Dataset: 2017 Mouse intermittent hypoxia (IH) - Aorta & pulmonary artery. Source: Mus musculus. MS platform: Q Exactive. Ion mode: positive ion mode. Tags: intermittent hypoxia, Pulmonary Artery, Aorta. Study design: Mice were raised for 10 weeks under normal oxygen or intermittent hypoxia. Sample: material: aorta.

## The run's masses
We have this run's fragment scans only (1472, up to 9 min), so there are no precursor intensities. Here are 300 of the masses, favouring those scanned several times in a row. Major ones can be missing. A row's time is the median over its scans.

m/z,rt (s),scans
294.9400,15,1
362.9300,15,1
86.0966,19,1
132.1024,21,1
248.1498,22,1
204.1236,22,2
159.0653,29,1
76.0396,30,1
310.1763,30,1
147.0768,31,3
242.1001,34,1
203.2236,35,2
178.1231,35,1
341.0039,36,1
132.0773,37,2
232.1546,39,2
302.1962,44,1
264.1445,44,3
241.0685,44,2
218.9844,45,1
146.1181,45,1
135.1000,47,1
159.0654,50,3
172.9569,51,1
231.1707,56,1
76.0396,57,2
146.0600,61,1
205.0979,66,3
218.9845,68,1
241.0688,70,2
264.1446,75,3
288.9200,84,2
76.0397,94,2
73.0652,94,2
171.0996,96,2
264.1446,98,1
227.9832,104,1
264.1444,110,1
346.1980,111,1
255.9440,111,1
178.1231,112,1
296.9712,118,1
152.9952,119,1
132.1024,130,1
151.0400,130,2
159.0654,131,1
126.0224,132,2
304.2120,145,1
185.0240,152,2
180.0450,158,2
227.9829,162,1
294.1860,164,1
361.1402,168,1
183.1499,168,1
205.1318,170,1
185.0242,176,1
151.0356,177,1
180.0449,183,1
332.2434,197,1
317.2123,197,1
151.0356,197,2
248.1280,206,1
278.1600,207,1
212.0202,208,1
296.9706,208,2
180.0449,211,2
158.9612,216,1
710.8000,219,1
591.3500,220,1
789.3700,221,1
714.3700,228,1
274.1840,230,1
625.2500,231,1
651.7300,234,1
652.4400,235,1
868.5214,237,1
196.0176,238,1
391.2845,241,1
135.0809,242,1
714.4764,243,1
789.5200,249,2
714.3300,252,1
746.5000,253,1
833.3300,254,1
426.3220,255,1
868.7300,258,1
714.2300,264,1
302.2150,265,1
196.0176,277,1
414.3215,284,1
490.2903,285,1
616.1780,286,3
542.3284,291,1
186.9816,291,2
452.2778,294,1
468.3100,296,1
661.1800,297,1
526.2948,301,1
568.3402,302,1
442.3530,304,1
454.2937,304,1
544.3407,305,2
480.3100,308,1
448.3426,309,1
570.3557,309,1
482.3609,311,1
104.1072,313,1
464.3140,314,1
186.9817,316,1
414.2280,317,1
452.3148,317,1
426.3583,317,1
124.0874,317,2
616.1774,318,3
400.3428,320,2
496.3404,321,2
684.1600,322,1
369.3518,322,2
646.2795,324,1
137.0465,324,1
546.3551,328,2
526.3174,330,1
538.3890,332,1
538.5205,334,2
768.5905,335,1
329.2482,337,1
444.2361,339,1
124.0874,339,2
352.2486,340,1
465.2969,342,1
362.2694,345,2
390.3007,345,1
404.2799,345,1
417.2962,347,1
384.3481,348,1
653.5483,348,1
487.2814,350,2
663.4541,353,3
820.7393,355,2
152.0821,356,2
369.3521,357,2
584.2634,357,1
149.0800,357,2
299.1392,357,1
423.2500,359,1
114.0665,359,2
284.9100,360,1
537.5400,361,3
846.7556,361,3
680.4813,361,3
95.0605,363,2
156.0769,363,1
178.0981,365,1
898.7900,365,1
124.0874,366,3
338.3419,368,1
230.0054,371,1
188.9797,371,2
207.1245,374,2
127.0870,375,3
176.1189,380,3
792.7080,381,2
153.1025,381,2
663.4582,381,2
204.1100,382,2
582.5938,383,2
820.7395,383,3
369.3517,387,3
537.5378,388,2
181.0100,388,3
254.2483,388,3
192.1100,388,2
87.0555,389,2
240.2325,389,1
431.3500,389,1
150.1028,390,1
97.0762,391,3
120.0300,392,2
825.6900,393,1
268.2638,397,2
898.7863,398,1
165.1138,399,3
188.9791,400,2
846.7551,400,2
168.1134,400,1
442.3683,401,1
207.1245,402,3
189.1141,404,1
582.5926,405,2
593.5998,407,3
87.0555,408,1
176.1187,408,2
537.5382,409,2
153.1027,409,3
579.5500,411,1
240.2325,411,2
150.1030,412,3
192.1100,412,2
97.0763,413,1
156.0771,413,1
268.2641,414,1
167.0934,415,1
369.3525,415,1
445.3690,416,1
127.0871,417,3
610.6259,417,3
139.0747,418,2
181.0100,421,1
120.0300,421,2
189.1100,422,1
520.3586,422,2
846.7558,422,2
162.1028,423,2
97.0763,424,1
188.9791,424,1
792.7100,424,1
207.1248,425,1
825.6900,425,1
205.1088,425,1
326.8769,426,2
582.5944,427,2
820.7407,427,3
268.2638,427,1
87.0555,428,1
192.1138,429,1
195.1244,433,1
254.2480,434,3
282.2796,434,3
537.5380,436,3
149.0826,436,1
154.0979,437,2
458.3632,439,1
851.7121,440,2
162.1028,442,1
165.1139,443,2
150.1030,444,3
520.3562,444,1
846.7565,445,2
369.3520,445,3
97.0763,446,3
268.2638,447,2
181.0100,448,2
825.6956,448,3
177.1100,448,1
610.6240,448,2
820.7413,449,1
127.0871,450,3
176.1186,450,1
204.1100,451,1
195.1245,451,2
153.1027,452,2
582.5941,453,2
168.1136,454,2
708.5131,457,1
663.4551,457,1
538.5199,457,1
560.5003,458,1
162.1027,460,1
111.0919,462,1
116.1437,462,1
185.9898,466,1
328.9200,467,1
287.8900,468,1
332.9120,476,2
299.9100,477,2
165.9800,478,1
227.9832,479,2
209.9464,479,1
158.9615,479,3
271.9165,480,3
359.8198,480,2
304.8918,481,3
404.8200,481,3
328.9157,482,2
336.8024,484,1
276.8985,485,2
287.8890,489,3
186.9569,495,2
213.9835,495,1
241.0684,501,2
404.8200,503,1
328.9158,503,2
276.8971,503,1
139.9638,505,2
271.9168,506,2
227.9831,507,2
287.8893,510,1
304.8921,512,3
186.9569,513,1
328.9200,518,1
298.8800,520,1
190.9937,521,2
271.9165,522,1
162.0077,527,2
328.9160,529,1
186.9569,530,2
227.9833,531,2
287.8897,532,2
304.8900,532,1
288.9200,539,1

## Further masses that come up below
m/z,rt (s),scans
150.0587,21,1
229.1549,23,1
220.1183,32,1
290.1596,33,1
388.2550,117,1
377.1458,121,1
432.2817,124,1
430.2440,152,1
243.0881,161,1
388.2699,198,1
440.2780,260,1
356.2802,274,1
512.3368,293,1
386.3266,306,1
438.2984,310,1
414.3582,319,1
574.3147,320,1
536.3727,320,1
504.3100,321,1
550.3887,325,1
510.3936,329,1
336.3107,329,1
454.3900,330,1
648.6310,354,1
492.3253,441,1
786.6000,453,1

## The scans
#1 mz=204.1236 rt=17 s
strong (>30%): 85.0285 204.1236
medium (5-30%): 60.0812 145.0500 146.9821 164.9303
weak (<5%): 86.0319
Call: Putatively Acetylcarnitine (C9H18NO4, [M]+): C(C(CC(=O)O)OC(C)=O)[N+](C)(C)C.
Peaks: 204.1236: precursor; 145.0500: C6H9O4+ from *CC(CC(=O)O)OC(C)=O; 85.0285: C4H5O2+ acylcarnitine marker; 60.0812: C3H10N+ protonated trimethylamine

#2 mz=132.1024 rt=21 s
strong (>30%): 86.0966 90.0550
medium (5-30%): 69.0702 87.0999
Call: [M+H]+ of C6H13NO2; a weak lead is Leucine, CC(C)CC(N)C(=O)O or something close to it. (p = 0.55).
Peaks: 90.0550: C3H8NO2+ (loss of C3H6); 86.0966: C5H12N+ (loss of CH2O2); 69.0702: C5H9+ (loss of CH5NO2)

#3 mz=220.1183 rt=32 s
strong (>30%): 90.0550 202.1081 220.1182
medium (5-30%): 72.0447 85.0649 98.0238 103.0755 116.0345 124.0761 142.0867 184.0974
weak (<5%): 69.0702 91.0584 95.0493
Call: Putatively pantothenic acid (C9H17NO5, [M+H]+): CC(C)(CO)C(O)C(=O)NCCC(=O)O.
Peaks: 220.1182: precursor; 202.1081: C9H16NO4+ (loss of H2O); 184.0974: C9H14NO3+ (loss of 2 H2O); 142.0867: C7H12NO2+ (loss of C2H6O3); 124.0761: C7H10NO+; 116.0345: C4H6NO3+ from *C(=O)NCCC(=O)O; 103.0755: C5H11O2+ from *C(O)C(C)(C)CO; 98.0238: C4H4NO2+; 95.0493: C6H7O+; 90.0550: C3H8NO2+; 85.0649: C5H9O+; 72.0447: C3H6NO+; 69.0702: C5H9+

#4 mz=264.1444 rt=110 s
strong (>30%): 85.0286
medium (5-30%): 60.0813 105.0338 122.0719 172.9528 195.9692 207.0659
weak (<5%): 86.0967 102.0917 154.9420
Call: acylcarnitine; CAR 4:0;O2; C11H21NO6; [M+H]+. The places of the oxygens and of any double bond are not determined.
Peaks: 105.0338: C7H5O+; 85.0286: C4H5O2+; 60.0813: C3H10N+

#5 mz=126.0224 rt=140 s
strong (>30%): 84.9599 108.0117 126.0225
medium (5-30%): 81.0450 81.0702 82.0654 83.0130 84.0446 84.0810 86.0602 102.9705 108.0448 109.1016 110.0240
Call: C2H7NO3S, seen as [M+H]+; assigned to Taurine, NCCS(=O)(=O)O.

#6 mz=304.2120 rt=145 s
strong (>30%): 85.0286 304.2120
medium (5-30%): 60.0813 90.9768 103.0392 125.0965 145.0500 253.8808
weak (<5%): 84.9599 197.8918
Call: acylcarnitine; CAR 8:0;O; C15H29NO5; [M+H]+.
Peaks: 304.2120: precursor; 145.0500: C6H9O4+; 125.0965: C8H13O+; 103.0392: C4H7O3+; 85.0286: C4H5O2+; 60.0813: C3H10N+

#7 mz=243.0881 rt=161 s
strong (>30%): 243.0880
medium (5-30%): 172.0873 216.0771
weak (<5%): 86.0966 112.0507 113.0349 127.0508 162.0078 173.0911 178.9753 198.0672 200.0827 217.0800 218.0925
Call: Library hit: lumichrome; C12H10N4O2; [M+H]+; c12nc(O)nc(O)c1nc1cc(C)c(C)cc1n2.
Peaks: 243.0880: precursor; 216.0771: C11H10N3O2+ (loss of HCN); 200.0827: C11H10N3O+ (loss of HNCO); 198.0672: C11H8N3O+ (loss of CH3NO); 172.0873: C10H10N3+ (loss of C2HNO2)

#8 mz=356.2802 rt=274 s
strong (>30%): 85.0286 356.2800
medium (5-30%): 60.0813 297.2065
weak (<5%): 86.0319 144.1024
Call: Lipid: CAR 13:1 (C20H37NO4, [M+H]+).
Peaks: 356.2800: precursor; 297.2065: C17H29O4+ (loss of C3H9N); 85.0286: C4H5O2+; 60.0813: C3H10N+

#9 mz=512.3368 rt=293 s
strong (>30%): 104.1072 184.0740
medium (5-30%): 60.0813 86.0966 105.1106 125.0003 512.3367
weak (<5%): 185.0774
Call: Tentatively the lipid LPC 16:0;O (C24H50NO8P, [M+H]+). (p = 0.99).
Peaks: 512.3367: precursor; 184.0740: C5H15NO4P+; 125.0003: C2H6O4P+; 104.1072: C5H14NO+; 86.0966: C5H12N+; 60.0813: C3H10N+

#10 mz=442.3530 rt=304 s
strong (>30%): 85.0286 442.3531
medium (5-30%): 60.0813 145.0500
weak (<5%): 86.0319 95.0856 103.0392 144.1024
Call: CAR 18:1;O, C25H47NO5, [M+H]+; acylcarnitine by its class-specific fragments.
Peaks: 442.3531: precursor; 145.0500: C6H9O4+; 85.0286: C4H5O2+; 60.0813: C3H10N+

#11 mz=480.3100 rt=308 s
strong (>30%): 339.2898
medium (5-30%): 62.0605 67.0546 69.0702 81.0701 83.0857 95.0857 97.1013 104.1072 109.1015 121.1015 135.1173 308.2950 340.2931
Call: Appears at about the same time as scan 10, and the two masses fit one molecule, C25H47NO5, as [M+H]+ there and [M+K]+ here. Without that clue: Fragments are those of a lysophosphatidylethanolamine. Mass fits LPE 18:1, C23H46NO7P, as [M+H]+.
Peaks: 339.2898: C21H39O3+; 308.2950: C20H38NO+; 135.1173: C10H15+; 121.1015: C9H13+; 109.1015: C8H13+; 97.1013: C7H13+; 95.0857: C7H11+; 83.0857: C6H11+; 81.0701: C6H9+; 69.0702: C5H9+; 67.0546: C5H7+; 62.0605: C2H8NO+

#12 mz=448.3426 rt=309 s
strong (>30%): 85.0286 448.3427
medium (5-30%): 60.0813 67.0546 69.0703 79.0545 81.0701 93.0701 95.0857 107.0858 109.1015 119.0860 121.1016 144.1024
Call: Lipid CAR 20:4 (C27H45NO4, [M+H]+), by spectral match.
Peaks: 448.3427: precursor; 144.1024: C7H14NO2+; 121.1016: C9H13+; 119.0860: C9H11+; 109.1015: C8H13+; 107.0858: C8H11+; 95.0857: C7H11+; 93.0701: C7H9+; 85.0286: C4H5O2+; 81.0701: C6H9+; 79.0545: C6H7+; 69.0703: C5H9+; 67.0546: C5H7+; 60.0813: C3H10N+

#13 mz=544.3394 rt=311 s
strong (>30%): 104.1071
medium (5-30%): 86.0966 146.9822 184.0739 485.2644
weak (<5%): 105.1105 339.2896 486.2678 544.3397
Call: Tentative: LPC 18:1 (C26H52NO7P, [M+Na]+).
Peaks: 544.3397: precursor; 485.2644: C23H43NaO7P+ (loss of C3H9N); 339.2896: C21H39O3+; 146.9822: C2H5NaO4P+; 104.1071: C5H14NO+; 86.0966: C5H12N+

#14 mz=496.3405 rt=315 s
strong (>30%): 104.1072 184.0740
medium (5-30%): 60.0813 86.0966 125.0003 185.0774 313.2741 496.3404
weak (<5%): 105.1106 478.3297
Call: Lipid: LPC 16:0 (C24H50NO7P, [M+H]+).
Peaks: 496.3404: precursor; 478.3297: C24H49NO6P+ (loss of H2O); 313.2741: C19H37O3+; 184.0740: C5H15NO4P+; 125.0003: C2H6O4P+; 104.1072: C5H14NO+; 86.0966: C5H12N+; 60.0813: C3H10N+

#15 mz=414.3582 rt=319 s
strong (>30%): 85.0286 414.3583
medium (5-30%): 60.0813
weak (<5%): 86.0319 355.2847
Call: Lipid: CAR 17:0 (C24H47NO4, [M+H]+).
Peaks: 414.3583: precursor; 355.2847: C21H39O4+ (loss of C3H9N); 85.0286: C4H5O2+; 60.0813: C3H10N+

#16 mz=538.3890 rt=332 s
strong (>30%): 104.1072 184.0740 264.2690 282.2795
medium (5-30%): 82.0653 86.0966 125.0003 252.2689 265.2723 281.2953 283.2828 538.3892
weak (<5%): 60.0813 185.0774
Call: Fragments are those of a lysophosphatidylcholine. Mass fits LPC 19:0, C27H56NO7P, as [M+H]+.
Peaks: 538.3892: precursor; 282.2795: C18H36NO+; 264.2690: C18H34N+; 252.2689: C17H34N+; 184.0740: C5H15NO4P+; 125.0003: C2H6O4P+; 104.1072: C5H14NO+; 86.0966: C5H12N+; 82.0653: C5H8N+; 60.0813: C3H10N+

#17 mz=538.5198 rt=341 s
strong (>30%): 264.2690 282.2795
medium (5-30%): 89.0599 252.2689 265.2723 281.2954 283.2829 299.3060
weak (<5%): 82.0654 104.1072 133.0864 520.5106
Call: The fragments point to ceramide: Cer 18:1;O2/16:0, C34H67NO3, [M+H]+.
Peaks: 282.2795: C18H36NO+; 264.2690: C18H34N+; 252.2689: C17H34N+; 82.0654: C5H8N+

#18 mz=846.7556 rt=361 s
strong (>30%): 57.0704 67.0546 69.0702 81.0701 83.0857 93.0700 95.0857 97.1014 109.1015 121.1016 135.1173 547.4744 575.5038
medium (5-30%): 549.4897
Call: triacylglycerol; TG 50:3; C53H96O6; [M+NH4]+.
Peaks: 575.5038: C37H67O4+; 549.4897: C35H65O4+; 547.4744: C35H63O4+; 135.1173: C10H15+; 121.1016: C9H13+; 109.1015: C8H13+; 97.1014: C7H13+; 95.0857: C7H11+; 93.0700: C7H9+; 83.0857: C6H11+; 81.0701: C6H9+; 69.0702: C5H9+; 67.0546: C5H7+; 57.0704: C4H9+

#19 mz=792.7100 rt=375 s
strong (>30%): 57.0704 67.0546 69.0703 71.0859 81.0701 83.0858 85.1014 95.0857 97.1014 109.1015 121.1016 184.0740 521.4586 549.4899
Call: triacylglycerol; TG 46:2; C49H90O6; [M+NH4]+.
Peaks: 549.4899: C35H65O4+; 521.4586: C33H61O4+; 121.1016: C9H13+; 109.1015: C8H13+; 97.1014: C7H13+; 95.0857: C7H11+; 85.1014: C6H13+; 83.0858: C6H11+; 81.0701: C6H9+; 71.0859: C5H11+; 69.0703: C5H9+; 67.0546: C5H7+; 57.0704: C4H9+

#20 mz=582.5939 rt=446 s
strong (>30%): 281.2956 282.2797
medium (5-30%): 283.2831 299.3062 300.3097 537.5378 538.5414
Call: [M+NH4]+ of C36H72N2O2; probably N-[2-(hexadecanoylamino)ethyl]octadecanamide, CCCCCCCCCCCCCCCCCC(=O)NCCNC(=O)CCCCCCCCCCCCCCC or a near isomer. (p = 0.72).
Peaks: 537.5378: C34H69N2O2+ (loss of C2H7N); 299.3062: C18H39N2O+; 282.2797: C18H36NO+; 281.2956: C18H37N2+

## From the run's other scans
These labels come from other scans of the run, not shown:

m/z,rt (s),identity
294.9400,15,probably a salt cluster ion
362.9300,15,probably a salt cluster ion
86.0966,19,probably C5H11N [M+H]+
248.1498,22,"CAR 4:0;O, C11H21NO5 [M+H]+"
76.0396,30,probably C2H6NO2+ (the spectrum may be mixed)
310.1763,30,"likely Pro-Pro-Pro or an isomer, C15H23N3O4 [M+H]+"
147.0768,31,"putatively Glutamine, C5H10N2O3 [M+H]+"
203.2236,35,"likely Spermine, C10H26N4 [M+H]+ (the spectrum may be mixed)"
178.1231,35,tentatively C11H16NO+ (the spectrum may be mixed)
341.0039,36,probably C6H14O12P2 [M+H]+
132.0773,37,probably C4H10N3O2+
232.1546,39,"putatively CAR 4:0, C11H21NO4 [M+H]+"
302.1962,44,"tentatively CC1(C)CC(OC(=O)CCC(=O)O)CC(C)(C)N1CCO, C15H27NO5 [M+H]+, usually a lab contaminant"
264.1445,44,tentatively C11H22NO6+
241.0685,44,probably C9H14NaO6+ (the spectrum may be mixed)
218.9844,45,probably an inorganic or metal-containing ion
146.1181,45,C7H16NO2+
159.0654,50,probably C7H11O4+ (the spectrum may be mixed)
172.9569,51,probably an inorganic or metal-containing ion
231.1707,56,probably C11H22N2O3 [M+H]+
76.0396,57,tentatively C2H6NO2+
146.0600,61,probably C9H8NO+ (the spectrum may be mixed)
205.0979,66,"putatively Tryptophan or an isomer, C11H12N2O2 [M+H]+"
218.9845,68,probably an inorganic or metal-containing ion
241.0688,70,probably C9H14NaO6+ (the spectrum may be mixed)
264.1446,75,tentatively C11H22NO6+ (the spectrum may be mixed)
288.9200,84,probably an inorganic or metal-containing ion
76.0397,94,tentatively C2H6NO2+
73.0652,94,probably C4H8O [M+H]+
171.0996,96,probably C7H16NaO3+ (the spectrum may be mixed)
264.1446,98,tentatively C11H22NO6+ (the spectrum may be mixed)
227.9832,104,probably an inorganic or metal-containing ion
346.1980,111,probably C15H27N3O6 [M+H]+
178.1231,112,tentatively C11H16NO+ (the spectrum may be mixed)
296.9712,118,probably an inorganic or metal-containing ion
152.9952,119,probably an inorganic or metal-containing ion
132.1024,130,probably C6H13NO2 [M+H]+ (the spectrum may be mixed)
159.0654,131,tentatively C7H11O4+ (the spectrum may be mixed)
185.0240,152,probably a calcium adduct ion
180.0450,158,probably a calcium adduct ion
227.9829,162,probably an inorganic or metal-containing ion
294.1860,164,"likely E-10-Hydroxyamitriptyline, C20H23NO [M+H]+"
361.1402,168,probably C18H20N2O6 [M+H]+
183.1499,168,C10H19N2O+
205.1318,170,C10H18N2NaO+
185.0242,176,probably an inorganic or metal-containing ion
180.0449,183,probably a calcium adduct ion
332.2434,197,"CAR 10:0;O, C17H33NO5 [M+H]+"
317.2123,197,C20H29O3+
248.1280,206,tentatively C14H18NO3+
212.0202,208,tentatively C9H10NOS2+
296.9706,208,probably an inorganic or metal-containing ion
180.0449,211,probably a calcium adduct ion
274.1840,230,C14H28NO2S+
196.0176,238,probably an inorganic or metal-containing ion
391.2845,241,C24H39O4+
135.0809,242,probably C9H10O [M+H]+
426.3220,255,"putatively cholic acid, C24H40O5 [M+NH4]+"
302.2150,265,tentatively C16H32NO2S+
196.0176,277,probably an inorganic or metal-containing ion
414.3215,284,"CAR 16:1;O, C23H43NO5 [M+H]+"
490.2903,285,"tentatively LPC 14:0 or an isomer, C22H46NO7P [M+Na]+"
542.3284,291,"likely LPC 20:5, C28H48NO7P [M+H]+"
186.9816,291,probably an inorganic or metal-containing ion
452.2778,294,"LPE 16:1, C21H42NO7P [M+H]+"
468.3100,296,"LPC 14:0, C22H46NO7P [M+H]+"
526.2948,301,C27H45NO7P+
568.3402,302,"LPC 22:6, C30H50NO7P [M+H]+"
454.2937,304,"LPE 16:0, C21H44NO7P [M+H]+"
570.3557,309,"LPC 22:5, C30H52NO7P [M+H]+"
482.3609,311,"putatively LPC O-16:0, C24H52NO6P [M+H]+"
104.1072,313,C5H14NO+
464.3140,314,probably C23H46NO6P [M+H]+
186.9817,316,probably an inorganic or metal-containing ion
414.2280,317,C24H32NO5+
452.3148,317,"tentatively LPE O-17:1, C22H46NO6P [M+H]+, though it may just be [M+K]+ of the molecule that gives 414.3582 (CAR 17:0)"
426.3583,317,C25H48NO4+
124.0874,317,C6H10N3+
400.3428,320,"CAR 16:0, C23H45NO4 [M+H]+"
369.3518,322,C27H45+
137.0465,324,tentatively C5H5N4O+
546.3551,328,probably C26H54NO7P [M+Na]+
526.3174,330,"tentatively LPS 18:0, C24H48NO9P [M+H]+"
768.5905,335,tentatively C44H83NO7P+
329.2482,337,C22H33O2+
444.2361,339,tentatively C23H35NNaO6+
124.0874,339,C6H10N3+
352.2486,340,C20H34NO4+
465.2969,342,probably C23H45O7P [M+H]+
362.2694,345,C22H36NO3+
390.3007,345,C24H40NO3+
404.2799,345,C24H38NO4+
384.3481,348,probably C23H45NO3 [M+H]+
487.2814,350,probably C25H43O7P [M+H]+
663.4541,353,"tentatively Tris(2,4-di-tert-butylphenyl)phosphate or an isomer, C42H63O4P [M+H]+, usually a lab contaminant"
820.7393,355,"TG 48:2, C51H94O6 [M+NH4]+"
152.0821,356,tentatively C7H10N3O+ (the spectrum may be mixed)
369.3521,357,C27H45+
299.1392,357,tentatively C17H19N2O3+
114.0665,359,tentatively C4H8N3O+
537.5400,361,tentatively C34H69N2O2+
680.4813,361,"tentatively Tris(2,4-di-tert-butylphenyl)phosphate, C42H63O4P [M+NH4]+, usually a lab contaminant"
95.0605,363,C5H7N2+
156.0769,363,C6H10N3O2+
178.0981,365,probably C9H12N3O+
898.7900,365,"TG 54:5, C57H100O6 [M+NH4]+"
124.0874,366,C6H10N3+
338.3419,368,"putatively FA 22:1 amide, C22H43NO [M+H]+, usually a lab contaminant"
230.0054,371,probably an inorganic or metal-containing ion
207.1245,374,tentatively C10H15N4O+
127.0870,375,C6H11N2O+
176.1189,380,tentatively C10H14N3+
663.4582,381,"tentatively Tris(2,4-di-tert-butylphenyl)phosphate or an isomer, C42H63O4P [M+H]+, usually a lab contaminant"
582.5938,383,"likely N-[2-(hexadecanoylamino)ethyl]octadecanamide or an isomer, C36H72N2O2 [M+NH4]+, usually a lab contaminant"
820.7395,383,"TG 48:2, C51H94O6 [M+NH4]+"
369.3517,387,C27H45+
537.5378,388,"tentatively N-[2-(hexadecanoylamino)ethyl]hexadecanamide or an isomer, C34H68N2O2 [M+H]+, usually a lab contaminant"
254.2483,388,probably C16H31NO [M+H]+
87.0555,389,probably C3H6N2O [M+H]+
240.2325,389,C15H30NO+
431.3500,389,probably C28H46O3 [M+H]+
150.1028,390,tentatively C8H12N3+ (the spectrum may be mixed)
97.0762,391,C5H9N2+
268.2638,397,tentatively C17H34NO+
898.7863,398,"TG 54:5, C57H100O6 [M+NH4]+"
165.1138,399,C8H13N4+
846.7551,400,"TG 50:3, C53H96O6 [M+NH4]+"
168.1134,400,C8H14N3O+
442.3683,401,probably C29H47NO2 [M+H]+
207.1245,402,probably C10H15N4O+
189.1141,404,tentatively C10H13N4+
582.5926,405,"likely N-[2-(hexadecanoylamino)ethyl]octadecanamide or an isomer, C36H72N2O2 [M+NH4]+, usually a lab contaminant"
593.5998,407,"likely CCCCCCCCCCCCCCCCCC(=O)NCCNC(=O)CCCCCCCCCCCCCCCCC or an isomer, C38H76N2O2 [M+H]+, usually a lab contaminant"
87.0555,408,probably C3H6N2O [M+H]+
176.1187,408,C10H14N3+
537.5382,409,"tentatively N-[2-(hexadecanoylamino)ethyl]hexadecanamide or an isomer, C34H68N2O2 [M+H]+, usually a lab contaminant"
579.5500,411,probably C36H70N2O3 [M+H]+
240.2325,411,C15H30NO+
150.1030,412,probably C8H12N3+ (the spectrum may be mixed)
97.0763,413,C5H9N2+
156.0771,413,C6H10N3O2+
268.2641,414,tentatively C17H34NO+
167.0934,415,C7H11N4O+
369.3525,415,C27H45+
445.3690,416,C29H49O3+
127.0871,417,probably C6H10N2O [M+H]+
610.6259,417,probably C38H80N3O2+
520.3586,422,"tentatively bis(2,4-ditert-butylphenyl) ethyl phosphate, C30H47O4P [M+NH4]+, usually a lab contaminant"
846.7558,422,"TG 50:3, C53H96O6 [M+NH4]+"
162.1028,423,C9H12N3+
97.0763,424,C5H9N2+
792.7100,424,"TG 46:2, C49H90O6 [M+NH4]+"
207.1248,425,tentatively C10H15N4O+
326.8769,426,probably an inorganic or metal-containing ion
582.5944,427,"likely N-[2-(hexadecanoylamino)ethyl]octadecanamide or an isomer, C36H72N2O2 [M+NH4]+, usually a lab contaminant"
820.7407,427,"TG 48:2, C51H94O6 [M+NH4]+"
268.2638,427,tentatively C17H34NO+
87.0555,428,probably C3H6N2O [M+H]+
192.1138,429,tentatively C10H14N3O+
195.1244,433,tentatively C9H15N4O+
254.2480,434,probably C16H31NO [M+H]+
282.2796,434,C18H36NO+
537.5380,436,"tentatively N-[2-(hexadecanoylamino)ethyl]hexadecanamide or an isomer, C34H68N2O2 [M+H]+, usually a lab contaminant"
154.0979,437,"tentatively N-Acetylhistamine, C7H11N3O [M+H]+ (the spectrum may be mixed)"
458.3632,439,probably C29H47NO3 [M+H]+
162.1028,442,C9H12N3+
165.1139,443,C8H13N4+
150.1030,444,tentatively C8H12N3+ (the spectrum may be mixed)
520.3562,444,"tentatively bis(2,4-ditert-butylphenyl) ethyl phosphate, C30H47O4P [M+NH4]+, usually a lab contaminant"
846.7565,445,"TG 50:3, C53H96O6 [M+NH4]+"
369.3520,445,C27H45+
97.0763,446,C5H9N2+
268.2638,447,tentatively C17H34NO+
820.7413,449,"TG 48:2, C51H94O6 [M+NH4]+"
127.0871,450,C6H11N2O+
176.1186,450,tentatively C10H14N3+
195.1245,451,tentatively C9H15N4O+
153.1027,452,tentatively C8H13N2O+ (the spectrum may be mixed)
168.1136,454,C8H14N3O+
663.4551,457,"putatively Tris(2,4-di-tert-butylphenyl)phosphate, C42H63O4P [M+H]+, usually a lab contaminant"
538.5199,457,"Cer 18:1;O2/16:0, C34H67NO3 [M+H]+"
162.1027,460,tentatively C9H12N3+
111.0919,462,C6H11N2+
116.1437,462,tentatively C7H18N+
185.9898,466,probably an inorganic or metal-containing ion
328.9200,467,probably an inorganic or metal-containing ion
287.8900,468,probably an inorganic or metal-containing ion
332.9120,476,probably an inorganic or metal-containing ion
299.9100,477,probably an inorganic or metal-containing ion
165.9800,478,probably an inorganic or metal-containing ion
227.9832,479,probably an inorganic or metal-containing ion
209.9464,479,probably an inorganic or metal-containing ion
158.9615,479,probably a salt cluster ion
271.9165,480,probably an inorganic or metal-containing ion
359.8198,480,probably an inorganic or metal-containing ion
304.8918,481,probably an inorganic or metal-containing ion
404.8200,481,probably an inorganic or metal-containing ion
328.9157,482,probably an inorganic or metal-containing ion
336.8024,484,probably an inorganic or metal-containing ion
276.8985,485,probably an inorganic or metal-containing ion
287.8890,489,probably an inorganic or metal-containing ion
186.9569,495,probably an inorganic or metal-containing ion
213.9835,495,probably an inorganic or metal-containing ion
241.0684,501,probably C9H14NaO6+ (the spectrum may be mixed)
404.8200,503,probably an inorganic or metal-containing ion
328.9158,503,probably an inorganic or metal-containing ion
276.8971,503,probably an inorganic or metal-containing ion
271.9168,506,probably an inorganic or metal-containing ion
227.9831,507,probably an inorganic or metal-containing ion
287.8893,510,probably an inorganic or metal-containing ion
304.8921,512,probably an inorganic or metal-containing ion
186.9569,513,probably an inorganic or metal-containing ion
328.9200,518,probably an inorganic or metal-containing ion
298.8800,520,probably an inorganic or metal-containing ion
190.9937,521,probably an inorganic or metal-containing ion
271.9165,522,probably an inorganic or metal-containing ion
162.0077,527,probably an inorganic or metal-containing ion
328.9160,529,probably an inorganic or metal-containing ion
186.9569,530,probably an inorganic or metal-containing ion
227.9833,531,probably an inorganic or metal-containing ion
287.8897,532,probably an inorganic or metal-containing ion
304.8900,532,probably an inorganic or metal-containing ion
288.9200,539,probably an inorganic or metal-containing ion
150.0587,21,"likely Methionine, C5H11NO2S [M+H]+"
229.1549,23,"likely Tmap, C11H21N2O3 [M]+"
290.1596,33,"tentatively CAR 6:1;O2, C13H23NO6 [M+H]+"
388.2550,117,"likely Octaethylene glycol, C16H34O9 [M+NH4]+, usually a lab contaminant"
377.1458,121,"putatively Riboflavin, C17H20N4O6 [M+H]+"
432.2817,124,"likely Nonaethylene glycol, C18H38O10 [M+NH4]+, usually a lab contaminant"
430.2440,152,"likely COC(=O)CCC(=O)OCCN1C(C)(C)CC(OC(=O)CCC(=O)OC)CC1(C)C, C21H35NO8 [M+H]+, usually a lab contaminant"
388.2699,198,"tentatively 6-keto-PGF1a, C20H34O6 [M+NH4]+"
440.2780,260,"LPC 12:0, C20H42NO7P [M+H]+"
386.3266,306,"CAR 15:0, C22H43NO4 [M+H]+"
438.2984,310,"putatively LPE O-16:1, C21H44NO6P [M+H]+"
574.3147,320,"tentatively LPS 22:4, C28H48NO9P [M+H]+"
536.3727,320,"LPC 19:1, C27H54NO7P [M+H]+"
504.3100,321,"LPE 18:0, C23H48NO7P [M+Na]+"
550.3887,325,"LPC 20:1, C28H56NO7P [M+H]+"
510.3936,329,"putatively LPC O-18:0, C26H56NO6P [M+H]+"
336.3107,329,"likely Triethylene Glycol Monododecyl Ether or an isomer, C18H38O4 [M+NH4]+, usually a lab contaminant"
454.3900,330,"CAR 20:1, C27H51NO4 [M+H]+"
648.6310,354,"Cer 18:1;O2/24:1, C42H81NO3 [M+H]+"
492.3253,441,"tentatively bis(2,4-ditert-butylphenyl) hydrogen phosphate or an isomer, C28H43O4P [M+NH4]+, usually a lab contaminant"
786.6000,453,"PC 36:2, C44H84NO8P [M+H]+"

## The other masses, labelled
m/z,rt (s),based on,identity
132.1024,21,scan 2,"tentatively Leucine or an isomer, C6H13NO2 [M+H]+"
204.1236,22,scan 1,"putatively Acetylcarnitine, C9H18NO4 [M]+"
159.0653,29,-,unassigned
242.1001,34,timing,probably [M+Na]+ of the molecule that gives 220.1183 (putatively pantothenic acid)
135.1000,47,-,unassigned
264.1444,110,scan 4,"CAR 4:0;O2, C11H21NO6 [M+H]+"
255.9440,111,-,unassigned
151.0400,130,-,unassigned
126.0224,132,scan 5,"likely Taurine, C2H7NO3S [M+H]+"
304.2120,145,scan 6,"CAR 8:0;O, C15H29NO5 [M+H]+"
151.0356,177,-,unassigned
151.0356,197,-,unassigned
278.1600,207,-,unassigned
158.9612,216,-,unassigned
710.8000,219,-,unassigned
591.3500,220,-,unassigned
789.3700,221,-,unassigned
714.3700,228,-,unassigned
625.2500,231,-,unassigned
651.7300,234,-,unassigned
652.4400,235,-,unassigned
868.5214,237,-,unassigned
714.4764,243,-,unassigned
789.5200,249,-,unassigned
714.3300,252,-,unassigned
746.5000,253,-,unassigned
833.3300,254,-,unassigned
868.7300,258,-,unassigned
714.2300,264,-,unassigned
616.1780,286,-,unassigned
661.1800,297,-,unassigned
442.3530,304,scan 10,"CAR 18:1;O, C25H47NO5 [M+H]+"
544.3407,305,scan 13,"tentatively LPC 18:1 or an isomer, C26H52NO7P [M+Na]+"
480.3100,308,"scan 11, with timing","LPE 18:1, C23H46NO7P [M+H]+, though it may just be [M+K]+ of the molecule that gives 442.3530 (CAR 18:1;O)"
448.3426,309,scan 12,"putatively CAR 20:4, C27H45NO4 [M+H]+"
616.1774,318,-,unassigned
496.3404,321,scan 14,"LPC 16:0, C24H50NO7P [M+H]+"
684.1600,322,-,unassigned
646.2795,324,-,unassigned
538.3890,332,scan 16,"LPC 19:0, C27H56NO7P [M+H]+"
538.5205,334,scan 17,"Cer 18:1;O2/16:0, C34H67NO3 [M+H]+"
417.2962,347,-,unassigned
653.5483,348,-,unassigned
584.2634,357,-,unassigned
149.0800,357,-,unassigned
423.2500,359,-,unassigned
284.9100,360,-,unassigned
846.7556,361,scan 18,"TG 50:3, C53H96O6 [M+NH4]+"
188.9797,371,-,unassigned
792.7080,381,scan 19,"TG 46:2, C49H90O6 [M+NH4]+"
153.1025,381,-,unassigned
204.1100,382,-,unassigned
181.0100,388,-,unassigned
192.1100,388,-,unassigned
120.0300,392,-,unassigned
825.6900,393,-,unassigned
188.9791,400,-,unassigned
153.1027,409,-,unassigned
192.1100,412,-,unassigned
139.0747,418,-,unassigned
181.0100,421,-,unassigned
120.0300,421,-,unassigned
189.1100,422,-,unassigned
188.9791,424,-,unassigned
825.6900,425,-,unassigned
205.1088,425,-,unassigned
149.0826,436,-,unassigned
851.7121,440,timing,probably [M+Na]+ of the molecule that gives 846.7565 (TG 50:3)
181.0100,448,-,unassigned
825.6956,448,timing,probably [M+Na]+ of the molecule that gives 820.7413 (TG 48:2)
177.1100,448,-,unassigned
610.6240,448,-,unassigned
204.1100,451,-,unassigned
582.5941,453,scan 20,"likely N-[2-(hexadecanoylamino)ethyl]octadecanamide or an isomer, C36H72N2O2 [M+NH4]+, usually a lab contaminant"
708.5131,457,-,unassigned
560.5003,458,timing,probably [M+Na]+ of the molecule that gives 538.5199 (Cer 18:1;O2/16:0)
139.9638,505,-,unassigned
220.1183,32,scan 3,"putatively pantothenic acid, C9H17NO5 [M+H]+"
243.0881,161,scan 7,"putatively lumichrome, C12H10N4O2 [M+H]+"
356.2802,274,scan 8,"CAR 13:1, C20H37NO4 [M+H]+"
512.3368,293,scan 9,"tentatively LPC 16:0;O, C24H50NO8P [M+H]+"
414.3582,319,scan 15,"CAR 17:0, C24H47NO4 [M+H]+"

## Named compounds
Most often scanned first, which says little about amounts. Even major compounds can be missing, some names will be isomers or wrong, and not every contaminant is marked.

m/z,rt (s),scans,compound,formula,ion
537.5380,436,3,"tentatively N-[2-(hexadecanoylamino)ethyl]hexadecanamide or an isomer, usually a lab contaminant",C34H68N2O2,[M+H]+
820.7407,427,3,TG 48:2,C51H94O6,[M+NH4]+
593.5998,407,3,"likely CCCCCCCCCCCCCCCCCC(=O)NCCNC(=O)CCCCCCCCCCCCCCCCC or an isomer, usually a lab contaminant",C38H76N2O2,[M+H]+
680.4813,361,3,"tentatively Tris(2,4-di-tert-butylphenyl)phosphate, usually a lab contaminant",C42H63O4P,[M+NH4]+
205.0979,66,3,putatively Tryptophan or an isomer,C11H12N2O2,[M+H]+
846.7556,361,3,TG 50:3,C53H96O6,[M+NH4]+
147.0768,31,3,putatively Glutamine,C5H10N2O3,[M+H]+
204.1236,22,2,putatively Acetylcarnitine,C9H18NO4,[M]+
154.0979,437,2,tentatively N-Acetylhistamine (the spectrum may be mixed),C7H11N3O,[M+H]+
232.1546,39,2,putatively CAR 4:0,C11H21NO4,[M+H]+
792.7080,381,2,TG 46:2,C49H90O6,[M+NH4]+
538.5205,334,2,Cer 18:1;O2/16:0,C34H67NO3,[M+H]+
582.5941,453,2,"likely N-[2-(hexadecanoylamino)ethyl]octadecanamide or an isomer, usually a lab contaminant",C36H72N2O2,[M+NH4]+
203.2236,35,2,likely Spermine (the spectrum may be mixed),C10H26N4,[M+H]+
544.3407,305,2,tentatively LPC 18:1 or an isomer,C26H52NO7P,[M+Na]+
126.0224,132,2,likely Taurine,C2H7NO3S,[M+H]+
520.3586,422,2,"tentatively bis(2,4-ditert-butylphenyl) ethyl phosphate, usually a lab contaminant",C30H47O4P,[M+NH4]+
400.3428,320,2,CAR 16:0,C23H45NO4,[M+H]+
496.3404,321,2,LPC 16:0,C24H50NO7P,[M+H]+
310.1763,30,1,likely Pro-Pro-Pro or an isomer,C15H23N3O4,[M+H]+
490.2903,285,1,tentatively LPC 14:0 or an isomer,C22H46NO7P,[M+Na]+
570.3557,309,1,LPC 22:5,C30H52NO7P,[M+H]+
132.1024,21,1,tentatively Leucine or an isomer,C6H13NO2,[M+H]+
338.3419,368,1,"putatively FA 22:1 amide, usually a lab contaminant",C22H43NO,[M+H]+
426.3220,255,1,putatively cholic acid,C24H40O5,[M+NH4]+
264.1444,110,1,CAR 4:0;O2,C11H21NO6,[M+H]+
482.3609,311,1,putatively LPC O-16:0,C24H52NO6P,[M+H]+
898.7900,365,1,TG 54:5,C57H100O6,[M+NH4]+
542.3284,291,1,likely LPC 20:5,C28H48NO7P,[M+H]+
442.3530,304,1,CAR 18:1;O,C25H47NO5,[M+H]+
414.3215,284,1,CAR 16:1;O,C23H43NO5,[M+H]+
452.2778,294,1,LPE 16:1,C21H42NO7P,[M+H]+
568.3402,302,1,LPC 22:6,C30H50NO7P,[M+H]+
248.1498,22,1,CAR 4:0;O,C11H21NO5,[M+H]+
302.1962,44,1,"tentatively CC1(C)CC(OC(=O)CCC(=O)O)CC(C)(C)N1CCO, usually a lab contaminant",C15H27NO5,[M+H]+
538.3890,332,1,LPC 19:0,C27H56NO7P,[M+H]+
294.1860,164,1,likely E-10-Hydroxyamitriptyline,C20H23NO,[M+H]+
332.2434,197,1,CAR 10:0;O,C17H33NO5,[M+H]+
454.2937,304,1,LPE 16:0,C21H44NO7P,[M+H]+
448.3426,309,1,putatively CAR 20:4,C27H45NO4,[M+H]+
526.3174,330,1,tentatively LPS 18:0,C24H48NO9P,[M+H]+
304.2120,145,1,CAR 8:0;O,C15H29NO5,[M+H]+
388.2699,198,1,tentatively 6-keto-PGF1a,C20H34O6,[M+NH4]+
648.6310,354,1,Cer 18:1;O2/24:1,C42H81NO3,[M+H]+
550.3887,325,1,LPC 20:1,C28H56NO7P,[M+H]+
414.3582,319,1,CAR 17:0,C24H47NO4,[M+H]+
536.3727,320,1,LPC 19:1,C27H54NO7P,[M+H]+
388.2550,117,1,"likely Octaethylene glycol, usually a lab contaminant",C16H34O9,[M+NH4]+
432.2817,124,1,"likely Nonaethylene glycol, usually a lab contaminant",C18H38O10,[M+NH4]+
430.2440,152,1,"likely COC(=O)CCC(=O)OCCN1C(C)(C)CC(OC(=O)CCC(=O)OC)CC1(C)C, usually a lab contaminant",C21H35NO8,[M+H]+
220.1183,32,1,putatively pantothenic acid,C9H17NO5,[M+H]+
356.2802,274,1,CAR 13:1,C20H37NO4,[M+H]+
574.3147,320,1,tentatively LPS 22:4,C28H48NO9P,[M+H]+
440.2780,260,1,LPC 12:0,C20H42NO7P,[M+H]+
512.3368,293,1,tentatively LPC 16:0;O,C24H50NO8P,[M+H]+
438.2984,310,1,putatively LPE O-16:1,C21H44NO6P,[M+H]+
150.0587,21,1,likely Methionine,C5H11NO2S,[M+H]+
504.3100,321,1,LPE 18:0,C23H48NO7P,[M+Na]+
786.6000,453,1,PC 36:2,C44H84NO8P,[M+H]+
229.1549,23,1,likely Tmap,C11H21N2O3,[M]+
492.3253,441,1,"tentatively bis(2,4-ditert-butylphenyl) hydrogen phosphate or an isomer, usually a lab contaminant",C28H43O4P,[M+NH4]+
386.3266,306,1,CAR 15:0,C22H43NO4,[M+H]+
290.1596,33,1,tentatively CAR 6:1;O2,C13H23NO6,[M+H]+
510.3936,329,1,putatively LPC O-18:0,C26H56NO6P,[M+H]+
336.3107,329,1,"likely Triethylene Glycol Monododecyl Ether or an isomer, usually a lab contaminant",C18H38O4,[M+NH4]+
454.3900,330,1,CAR 20:1,C27H51NO4,[M+H]+
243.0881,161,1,putatively lumichrome,C12H10N4O2,[M+H]+
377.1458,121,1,putatively Riboflavin,C17H20N4O6,[M+H]+